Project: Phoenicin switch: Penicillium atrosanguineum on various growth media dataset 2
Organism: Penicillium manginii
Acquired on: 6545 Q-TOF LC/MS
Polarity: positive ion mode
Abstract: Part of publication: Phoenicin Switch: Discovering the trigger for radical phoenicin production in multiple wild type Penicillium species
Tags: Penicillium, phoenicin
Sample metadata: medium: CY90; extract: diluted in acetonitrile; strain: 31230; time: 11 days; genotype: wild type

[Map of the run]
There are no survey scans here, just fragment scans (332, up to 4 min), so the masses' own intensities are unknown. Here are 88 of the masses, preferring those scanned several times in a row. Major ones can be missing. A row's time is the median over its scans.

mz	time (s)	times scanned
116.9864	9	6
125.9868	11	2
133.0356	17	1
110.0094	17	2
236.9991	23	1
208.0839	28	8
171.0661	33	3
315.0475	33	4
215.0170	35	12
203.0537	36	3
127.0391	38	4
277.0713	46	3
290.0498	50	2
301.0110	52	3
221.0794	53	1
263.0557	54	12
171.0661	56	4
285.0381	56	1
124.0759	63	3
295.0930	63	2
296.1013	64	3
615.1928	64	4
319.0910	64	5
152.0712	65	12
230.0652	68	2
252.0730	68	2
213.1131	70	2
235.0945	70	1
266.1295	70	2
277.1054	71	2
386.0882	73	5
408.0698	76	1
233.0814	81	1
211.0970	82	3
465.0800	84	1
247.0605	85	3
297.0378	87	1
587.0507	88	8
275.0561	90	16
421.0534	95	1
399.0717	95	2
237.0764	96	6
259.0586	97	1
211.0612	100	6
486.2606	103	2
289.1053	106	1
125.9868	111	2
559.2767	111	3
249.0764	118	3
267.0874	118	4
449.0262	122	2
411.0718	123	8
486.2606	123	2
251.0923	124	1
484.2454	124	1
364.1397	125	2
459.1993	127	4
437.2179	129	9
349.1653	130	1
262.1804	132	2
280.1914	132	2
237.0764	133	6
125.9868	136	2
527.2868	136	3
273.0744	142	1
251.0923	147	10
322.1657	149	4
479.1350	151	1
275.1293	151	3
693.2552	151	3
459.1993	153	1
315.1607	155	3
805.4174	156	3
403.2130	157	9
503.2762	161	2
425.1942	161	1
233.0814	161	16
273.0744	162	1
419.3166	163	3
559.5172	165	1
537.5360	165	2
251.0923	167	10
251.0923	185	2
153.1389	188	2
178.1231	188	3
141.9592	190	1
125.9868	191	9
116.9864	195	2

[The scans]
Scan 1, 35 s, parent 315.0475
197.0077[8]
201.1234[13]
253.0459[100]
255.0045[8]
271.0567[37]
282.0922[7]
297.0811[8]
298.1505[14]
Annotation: Likely formula C14H12O7 ([M+Na]+, ion C14H12NaO7+). Another ion of the same compound would help confirm this.
Annotated peaks: 271.0567 C13H12NaO5+ (CO2 lost); 253.0459 C13H10NaO4+ (CH2O3 lost); 197.0077 C8H5O6+

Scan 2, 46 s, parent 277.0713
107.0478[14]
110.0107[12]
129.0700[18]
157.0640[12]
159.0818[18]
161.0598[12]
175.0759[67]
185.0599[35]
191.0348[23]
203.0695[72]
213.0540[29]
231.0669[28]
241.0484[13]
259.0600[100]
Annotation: Likely formula C14H12O6 ([M+H]+, ion C14H13O6+).
Annotated peaks: 259.0600 C14H11O5+ (H2O lost); 241.0484 C14H9O4+ (2 H2O lost); 231.0669 C13H11O4+ (CH2O2 lost); 213.0540 C13H9O3+ (CH2O2 + H2O lost); 203.0695 C12H11O3+ (C2H2O3 lost); 191.0348 C10H7O4+ (C4H6O2 lost); 185.0599 C12H9O2+ (C2H4O4 lost); 175.0759 C11H11O2+; 161.0598 C10H9O2+; 159.0818 C11H11O+; 157.0640 C11H9O+; 129.0700 C10H9+; 107.0478 C7H7O+

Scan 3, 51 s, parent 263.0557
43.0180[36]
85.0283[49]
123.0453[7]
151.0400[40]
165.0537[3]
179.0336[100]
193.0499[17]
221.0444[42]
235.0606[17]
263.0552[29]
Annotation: Likely formula C13H10O6 ([M+H]+, ion C13H11O6+).
Annotated peaks: 263.0552 precursor; 235.0606 C12H11O5+ (CO lost); 221.0444 C11H9O5+ (C2H2O lost); 193.0499 C10H9O4+ (C3H2O2 lost); 179.0336 C9H7O4+ (C4H4O2 lost); 151.0400 C8H7O3+; 123.0453 C7H7O2+; 85.0283 C4H5O2+; 43.0180 C2H3O+
Ranked candidates for C13H10O6 [M+H]+: CC1=CC(=O)C(=Cc2c(O)cc(C)oc2=O)C(=O)O1, p=0.34; Erubescenschromone A, CC1=CC(=O)C2(COc3cc(O)c(O)cc3C2=O)O1, p=0.06; not listed, p=0.60

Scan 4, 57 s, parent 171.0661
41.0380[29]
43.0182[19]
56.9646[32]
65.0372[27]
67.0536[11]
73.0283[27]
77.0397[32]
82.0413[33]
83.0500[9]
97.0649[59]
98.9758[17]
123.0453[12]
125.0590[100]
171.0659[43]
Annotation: Likely formula C8H10O4 ([M+H]+, ion C8H11O4+).
Annotated peaks: 171.0659 precursor; 125.0590 C7H9O2+ (CH2O2 lost); 123.0453 C7H7O2+ (CH4O2 lost); 97.0649 C6H9O+ (C2H2O3 lost); 83.0500 C5H7O+ (C3H4O3 lost); 77.0397 C6H5+ (C2H6O4 lost); 73.0283 C3H5O2+ (C5H6O2 lost); 67.0536 C5H7+; 65.0372 C5H5+; 43.0182 C2H3O+; 41.0380 C3H5+
Ranked candidates for C8H10O4 [M+H]+: 5-(hydroxymethyl)-4-methoxy-6-methylpyran-2-one, COc1cc(=O)oc(C)c1CO, p=0.18; Pyrenocine R, COc1cc(=O)oc(CO)c1C, p=0.04; 5-hydroxy-4-methoxy-5-prop-1-en-2-ylfuran-2-one, C=C(C)C1(O)OC(=O)C=C1OC, p=0.04; not listed, p=0.74

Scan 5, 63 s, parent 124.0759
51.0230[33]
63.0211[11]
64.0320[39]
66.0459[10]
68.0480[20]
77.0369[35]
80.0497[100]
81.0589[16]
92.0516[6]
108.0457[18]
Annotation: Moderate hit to 4-Methoxyaniline, COc1ccc(N)cc1; C7H9NO as [M+H]+. The formula is firmer than the structure. Ambiguous: 5-Amino-2-methylphenol (Cc1ccc(N)cc1O) fits too.
Annotated peaks: 108.0457 C6H6NO+ (CH4 lost); 80.0497 C5H6N+ (C2H4O lost); 77.0369 C6H5+ (CH5NO lost); 63.0211 C5H3+ (C2H7NO lost); 51.0230 C4H3+ (C3H7NO lost)

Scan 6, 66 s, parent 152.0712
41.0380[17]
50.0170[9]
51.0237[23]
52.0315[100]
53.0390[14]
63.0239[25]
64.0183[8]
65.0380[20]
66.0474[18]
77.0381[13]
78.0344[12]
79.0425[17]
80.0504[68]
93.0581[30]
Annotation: Likely formula C8H9NO2 ([M+H]+, ion C8H10NO2+).
Annotated peaks: 80.0504 C5H6N+ (C3H4O2 lost); 78.0344 C5H4N+ (C3H6O2 lost); 77.0381 C6H5+ (C2H5NO2 lost); 65.0380 C5H5+ (C3H5NO2 lost); 64.0183 C4H2N+ (C4H8O2 lost); 63.0239 C5H3+ (C3H7NO2 lost); 53.0390 C4H5+ (C4H5NO2 lost); 51.0237 C4H3+; 41.0380 C3H5+
Ranked candidates for C8H9NO2 [M+H]+: N-(4-methoxyphenyl)formamide, COc1ccc(NC=O)cc1, p=0.28; 2-amino-5-methoxybenzaldehyde, COc1ccc(N)c(C=O)c1, p=0.05; not listed, p=0.67

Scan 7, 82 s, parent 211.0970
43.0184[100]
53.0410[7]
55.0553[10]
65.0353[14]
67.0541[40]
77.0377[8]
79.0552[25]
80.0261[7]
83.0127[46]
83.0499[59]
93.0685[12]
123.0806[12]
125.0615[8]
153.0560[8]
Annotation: Level 3: related to the [M+H]+ ion of a known compound, Cc1c(O)c2c(oc1=O)C(C)(O)C(C)OC2, with -O (-15.9949 Da). That gives C11H14O4 ([M+H]+). The formula is firmer than the structure.
Annotated peaks: 93.0685 C7H9+; 83.0499 C5H7O+; 83.0127 C4H3O2+; 79.0552 C6H7+; 67.0541 C5H7+; 43.0184 C2H3O+

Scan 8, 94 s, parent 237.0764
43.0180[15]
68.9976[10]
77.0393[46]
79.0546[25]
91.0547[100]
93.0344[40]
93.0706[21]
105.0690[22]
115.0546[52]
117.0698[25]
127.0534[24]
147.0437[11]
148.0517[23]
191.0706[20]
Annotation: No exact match. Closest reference: Citrinin, CC1=c2c(C)c(O)c(C(=O)O)c(O)c2=COC1C ([M+H]+ 251.0914), shifted by -14.0157 (-CH2). Formula C12H12O5, [M+H]+. The formula is firmer than the structure.
Annotated peaks: 191.0706 C11H11O3+ (CH2O2 lost); 147.0437 C9H7O2+ (C3H6O3 lost); 127.0534 C10H7+; 117.0698 C9H9+; 115.0546 C9H7+; 105.0690 C8H9+; 93.0706 C7H9+; 93.0344 C6H5O+; 91.0547 C7H7+; 79.0546 C6H7+; 77.0393 C6H5+; 68.9976 C3HO2+

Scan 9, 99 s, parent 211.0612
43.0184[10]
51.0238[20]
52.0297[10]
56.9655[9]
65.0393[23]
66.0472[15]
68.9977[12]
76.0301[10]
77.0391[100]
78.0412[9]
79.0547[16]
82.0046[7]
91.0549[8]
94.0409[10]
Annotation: Likely formula C10H10O5 ([M+H]+, ion C10H11O5+).
Annotated peaks: 91.0549 C7H7+; 79.0547 C6H7+; 77.0391 C6H5+; 68.9977 C3HO2+; 65.0393 C5H5+; 51.0238 C4H3+; 43.0184 C2H3O+

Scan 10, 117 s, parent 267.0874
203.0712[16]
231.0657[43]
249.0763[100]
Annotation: Likely formula C13H14O6 ([M+H]+, ion C13H15O6+).
Annotated peaks: 249.0763 C13H13O5+ (H2O lost); 231.0657 C13H11O4+ (2 H2O lost); 203.0712 C12H11O3+ (CH2O2 + H2O lost)

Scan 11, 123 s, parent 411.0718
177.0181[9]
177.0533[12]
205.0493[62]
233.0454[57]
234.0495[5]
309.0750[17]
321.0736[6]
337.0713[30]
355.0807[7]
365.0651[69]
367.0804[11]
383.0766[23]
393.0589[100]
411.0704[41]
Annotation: Likely formula C21H14O9 ([M+H]+, ion C21H15O9+).
Annotated peaks: 411.0704 precursor; 393.0589 C21H13O8+ (H2O lost); 383.0766 C20H15O8+ (CO lost); 367.0804 C20H15O7+ (CO2 lost); 365.0651 C20H13O7+ (CH2O2 lost); 355.0807 C19H15O7+ (C2O2 lost); 337.0713 C19H13O6+ (C2H2O3 lost); 321.0736 C19H13O5+ (C2H2O4 lost); 309.0750 C18H13O5+; 233.0454 C12H9O5+; 205.0493 C11H9O4+; 177.0533 C10H9O3+; 177.0181 C9H5O4+

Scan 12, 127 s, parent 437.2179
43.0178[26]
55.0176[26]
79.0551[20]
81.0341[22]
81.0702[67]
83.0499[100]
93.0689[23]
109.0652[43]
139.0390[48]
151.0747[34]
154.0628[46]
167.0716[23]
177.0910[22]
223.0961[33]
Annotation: Likely formula C23H32O8 ([M+H]+, ion C23H33O8+).
Annotated peaks: 223.0961 C12H15O4+; 177.0910 C11H13O2+; 167.0716 C9H11O3+; 151.0747 C9H11O2+; 139.0390 C7H7O3+; 109.0652 C7H9O+; 93.0689 C7H9+; 83.0499 C5H7O+; 81.0702 C6H9+; 81.0341 C5H5O+; 79.0551 C6H7+; 55.0176 C3H3O+; 43.0178 C2H3O+

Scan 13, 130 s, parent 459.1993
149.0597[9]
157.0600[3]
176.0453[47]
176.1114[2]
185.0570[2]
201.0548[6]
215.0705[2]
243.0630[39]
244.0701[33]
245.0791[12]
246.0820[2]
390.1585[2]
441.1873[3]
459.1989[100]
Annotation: Comes out with scan 12, and the two masses fit one molecule, C23H32O8, as [M+H]+ there and [M+Na]+ here. That would make the ion C23H32NaO8+.
Annotated peaks: 459.1989 precursor; 441.1873 C23H30NaO7+ (H2O lost); 201.0548 C12H9O3+; 149.0597 C9H9O2+
Ranked candidates for C23H32O8 [M+Na]+: 10,11-dihydroxy-citreoviridin, COc1cc(=O)oc(C=CC=CC(O)C(O)C(C)=CC2(C)OC(C)C(C)(O)C2O)c1C, p=0.48; CCC1OC2(C)C(O)C(CC(O)C=CC=Cc3oc(=O)cc(OC)c3C)OC1(C)C2O, p=0.10; not listed, p=0.42

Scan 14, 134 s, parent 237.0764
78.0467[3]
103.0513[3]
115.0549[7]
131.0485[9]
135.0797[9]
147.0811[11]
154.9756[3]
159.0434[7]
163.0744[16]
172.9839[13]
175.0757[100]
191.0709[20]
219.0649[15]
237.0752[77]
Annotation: Likely formula C12H12O5 ([M+H]+, ion C12H13O5+).
Annotated peaks: 237.0752 precursor; 219.0649 C12H11O4+ (H2O lost); 191.0709 C11H11O3+ (CH2O2 lost); 175.0757 C11H11O2+ (CH2O3 lost); 163.0744 C10H11O2+ (C2H2O3 lost); 159.0434 C10H7O2+ (C2H6O3 lost); 147.0811 C10H11O+ (C2H2O4 lost); 135.0797 C9H11O+; 131.0485 C9H7O+; 115.0549 C9H7+
Ranked candidates for C12H12O5 [M+H]+: Herbarin A, COc1cc(=O)oc(C=CC=CC(=O)O)c1C, p=0.23; not listed, p=0.77

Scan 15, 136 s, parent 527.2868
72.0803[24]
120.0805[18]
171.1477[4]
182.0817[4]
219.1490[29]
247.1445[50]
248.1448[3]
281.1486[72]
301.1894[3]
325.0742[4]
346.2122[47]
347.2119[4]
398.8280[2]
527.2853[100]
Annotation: [M+H]+ of C28H38N4O6; probably Bilaid B, CC(C)C(NC(=O)C(N)Cc1ccccc1)C(=O)NC(C(=O)NC(Cc1ccc(O)cc1)C(=O)O)C(C)C or a near isomer. Likely class: Carboxylic acids and derivatives.
Annotated peaks: 527.2853 precursor; 347.2119 C23H27N2O+; 281.1486 C14H21N2O4+; 248.1448 C18H18N+; 219.1490 C13H19N2O+; 182.0817 C9H12NO3+; 171.1477 C9H19N2O+; 120.0805 C8H10N+; 72.0803 C4H10N+

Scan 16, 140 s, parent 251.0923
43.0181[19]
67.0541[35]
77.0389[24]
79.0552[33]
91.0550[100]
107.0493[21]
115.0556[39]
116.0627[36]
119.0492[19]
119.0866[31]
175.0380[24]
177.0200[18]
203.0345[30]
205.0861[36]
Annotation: C13H14O5, seen as [M+H]+; assigned to Citrinin, CC1=C2C(=COC(C)C2C)C(O)=C(C(=O)O)C1=O.
Annotated peaks: 205.0861 C12H13O3+ (CH2O2 lost); 203.0345 C11H7O4+; 175.0380 C10H7O3+ (C3H8O2 lost); 119.0866 C9H11+; 119.0492 C8H7O+; 115.0556 C9H7+; 107.0493 C7H7O+; 91.0550 C7H7+; 79.0552 C6H7+; 77.0389 C6H5+; 67.0541 C5H7+; 43.0181 C2H3O+
Ranked candidates for C13H14O5 [M+H]+: Citrinin, CC1=C2C(=COC(C)C2C)C(O)=C(C(=O)O)C1=O, p=0.97; not listed, p=0.03

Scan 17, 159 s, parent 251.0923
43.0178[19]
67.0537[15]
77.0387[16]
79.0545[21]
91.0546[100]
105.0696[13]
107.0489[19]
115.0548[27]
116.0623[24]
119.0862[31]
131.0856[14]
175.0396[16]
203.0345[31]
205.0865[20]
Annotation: C13H14O5, seen as [M+H]+; assigned to Citrinin, CC1=C2C(=COC(C)C2C)C(O)=C(C(=O)O)C1=O.
Annotated peaks: 205.0865 C12H13O3+ (CH2O2 lost); 203.0345 C11H7O4+; 175.0396 C10H7O3+ (C3H8O2 lost); 131.0856 C10H11+; 119.0862 C9H11+; 115.0548 C9H7+; 107.0489 C7H7O+; 105.0696 C8H9+; 91.0546 C7H7+; 79.0545 C6H7+; 77.0387 C6H5+; 67.0537 C5H7+; 43.0178 C2H3O+
Ranked candidates for C13H14O5 [M+H]+: Citrinin, CC1=C2C(=COC(C)C2C)C(O)=C(C(=O)O)C1=O, p=0.99; not listed, p=0.01

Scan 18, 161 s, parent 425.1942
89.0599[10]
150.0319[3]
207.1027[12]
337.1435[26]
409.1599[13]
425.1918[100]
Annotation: [M+Na]+ of C23H30O6; probably Citreoviridin, COc1cc(=O)oc(C=CC=CC=CC(C)=CC2(C)OC(C)C(C)(O)C2O)c1C or a near isomer. Another ion of the same compound would help confirm this.
Annotated peaks: 425.1918 precursor; 409.1599 C22H26NaO6+ (CH4 lost); 207.1027 C12H15O3+

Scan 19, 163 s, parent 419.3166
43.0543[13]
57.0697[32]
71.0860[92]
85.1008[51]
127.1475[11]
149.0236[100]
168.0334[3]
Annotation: [M+H]+ of C26H42O4; probably Diisononyl phthalate, CC(C)CCCCCCOC(=O)c1ccccc1C(=O)OCCCCCCC(C)C or a near isomer. Likely class: Benzene and substituted derivatives. This scan alone may not settle the call.
Annotated peaks: 149.0236 C8H5O3+; 127.1475 C9H19+; 85.1008 C6H13+; 71.0860 C5H11+; 57.0697 C4H9+; 43.0543 C3H7+

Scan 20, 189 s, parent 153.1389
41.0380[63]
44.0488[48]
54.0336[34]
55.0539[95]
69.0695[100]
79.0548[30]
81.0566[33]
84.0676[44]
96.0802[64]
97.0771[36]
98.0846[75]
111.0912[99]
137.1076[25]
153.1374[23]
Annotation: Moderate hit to 1,8-Diazabicyclo[5.4.0]undec-7-ene, C1CCC2=NCCCN2CC1; C9H16N2 as [M+H]+. The formula is firmer than the structure.
Annotated peaks: 153.1374 precursor; 137.1076 C8H13N2+ (CH4 lost); 111.0912 C6H11N2+ (C3H6 lost); 97.0771 C5H9N2+ (C4H8 lost); 96.0802 C6H10N+ (C3H7N lost); 79.0548 C6H7+ (C3H10N2 lost); 69.0695 C5H9+ (C4H8N2 lost); 55.0539 C4H7+ (C5H10N2 lost); 54.0336 C3H4N+ (C6H13N lost); 44.0488 C2H6N+; 41.0380 C3H5+

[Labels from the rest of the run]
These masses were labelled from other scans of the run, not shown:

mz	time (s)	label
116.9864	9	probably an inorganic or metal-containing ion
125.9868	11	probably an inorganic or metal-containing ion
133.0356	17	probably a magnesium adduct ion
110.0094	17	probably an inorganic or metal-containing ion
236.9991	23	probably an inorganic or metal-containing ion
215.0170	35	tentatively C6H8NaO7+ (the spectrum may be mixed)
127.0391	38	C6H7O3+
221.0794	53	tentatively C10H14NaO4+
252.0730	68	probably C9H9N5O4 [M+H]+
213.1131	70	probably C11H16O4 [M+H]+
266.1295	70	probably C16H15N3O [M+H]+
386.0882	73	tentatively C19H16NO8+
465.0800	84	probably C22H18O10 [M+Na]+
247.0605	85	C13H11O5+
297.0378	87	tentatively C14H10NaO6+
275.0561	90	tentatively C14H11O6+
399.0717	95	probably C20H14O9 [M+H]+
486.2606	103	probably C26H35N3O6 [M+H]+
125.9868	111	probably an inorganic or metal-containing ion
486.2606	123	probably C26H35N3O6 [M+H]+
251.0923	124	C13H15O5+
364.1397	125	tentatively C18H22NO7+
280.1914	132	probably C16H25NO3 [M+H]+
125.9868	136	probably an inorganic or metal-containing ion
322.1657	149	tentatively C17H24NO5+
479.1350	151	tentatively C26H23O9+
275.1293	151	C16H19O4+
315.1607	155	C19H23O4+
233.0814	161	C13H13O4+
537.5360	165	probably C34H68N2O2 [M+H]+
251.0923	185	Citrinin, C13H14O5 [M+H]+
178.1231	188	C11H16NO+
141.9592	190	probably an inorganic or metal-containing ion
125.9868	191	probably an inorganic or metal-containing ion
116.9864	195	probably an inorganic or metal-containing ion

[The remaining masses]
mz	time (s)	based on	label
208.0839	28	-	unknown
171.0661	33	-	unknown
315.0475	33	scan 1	probably C14H12O7 [M+Na]+
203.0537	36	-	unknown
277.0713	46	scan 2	probably C14H12O6 [M+H]+
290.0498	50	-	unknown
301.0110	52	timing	probably [M+K]+ of the molecule that gives 263.0557 (C13H10O6)
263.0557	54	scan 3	probably C13H10O6 [M+H]+
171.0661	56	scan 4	probably C8H10O4 [M+H]+
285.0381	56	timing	probably [M+Na]+ of the molecule that gives 263.0557 (C13H10O6)
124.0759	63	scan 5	tentatively 4-Methoxyaniline or an isomer, C7H9NO [M+H]+
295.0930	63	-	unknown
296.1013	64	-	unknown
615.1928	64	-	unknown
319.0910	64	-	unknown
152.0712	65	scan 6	probably C8H9NO2 [M+H]+
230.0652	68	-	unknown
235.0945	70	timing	probably [M+Na]+ of the molecule that gives 213.1131 (C11H16O4)
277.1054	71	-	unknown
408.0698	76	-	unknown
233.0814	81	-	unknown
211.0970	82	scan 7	probably C11H14O4 [M+H]+
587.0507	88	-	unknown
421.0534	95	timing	probably [M+Na]+ of the molecule that gives 399.0717 (C20H14O9)
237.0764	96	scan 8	probably C12H12O5 [M+H]+
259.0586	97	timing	probably [M+Na]+ of the molecule that gives 237.0764 (C12H12O5)
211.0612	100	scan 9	probably C10H10O5 [M+H]+
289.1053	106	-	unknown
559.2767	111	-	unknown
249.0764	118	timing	probably [M+H-H2O]+ of the molecule that gives 267.0874 (C13H14O6)
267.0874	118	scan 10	probably C13H14O6 [M+H]+
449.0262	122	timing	probably [M+K]+ of the molecule that gives 411.0718 (C21H14O9)
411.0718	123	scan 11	probably C21H14O9 [M+H]+
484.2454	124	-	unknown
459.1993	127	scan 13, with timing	probably [M+Na]+ of the molecule that gives 437.2179 (C23H32O8)
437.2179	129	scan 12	probably C23H32O8 [M+H]+
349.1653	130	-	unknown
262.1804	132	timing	probably [M+H-H2O]+ of the molecule that gives 280.1914 (C16H25NO3)
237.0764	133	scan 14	probably C12H12O5 [M+H]+
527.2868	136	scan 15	likely Bilaid B or an isomer, C28H38N4O6 [M+H]+
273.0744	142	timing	probably [M+Na]+ of the molecule that gives 251.0923 (Citrinin)
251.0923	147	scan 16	Citrinin, C13H14O5 [M+H]+
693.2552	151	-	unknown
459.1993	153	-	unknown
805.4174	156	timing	probably [2M+H]+ of the molecule that gives 425.1942 (likely Citreoviridin or an isomer)
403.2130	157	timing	probably [M+H]+ of the molecule that gives 425.1942 (likely Citreoviridin or an isomer)
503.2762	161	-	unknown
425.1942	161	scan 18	likely Citreoviridin or an isomer, C23H30O6 [M+Na]+
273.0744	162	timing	probably [M+Na]+ of the molecule that gives 251.0923 (Citrinin)
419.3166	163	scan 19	likely Diisononyl phthalate or an isomer, C26H42O4 [M+H]+, usually a lab contaminant
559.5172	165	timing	probably [M+Na]+ of the molecule that gives 537.5360 (C34H68N2O2)
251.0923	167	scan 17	Citrinin, C13H14O5 [M+H]+
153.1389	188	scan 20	tentatively 1,8-Diazabicyclo[5.4.0]undec-7-ene or an isomer, C9H16N2 [M+H]+, usually a lab contaminant

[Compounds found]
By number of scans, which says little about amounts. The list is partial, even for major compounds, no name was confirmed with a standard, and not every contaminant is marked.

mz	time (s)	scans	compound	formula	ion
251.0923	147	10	Citrinin	C13H14O5	[M+H]+
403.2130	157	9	likely Citreoviridin or an isomer	C23H30O6	probably [M+H]+
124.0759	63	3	tentatively 4-Methoxyaniline or an isomer	C7H9NO	[M+H]+
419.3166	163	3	likely Diisononyl phthalate or an isomer, usually a lab contaminant	C26H42O4	[M+H]+
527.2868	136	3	likely Bilaid B or an isomer	C28H38N4O6	[M+H]+
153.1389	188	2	tentatively 1,8-Diazabicyclo[5.4.0]undec-7-ene or an isomer, usually a lab contaminant	C9H16N2	[M+H]+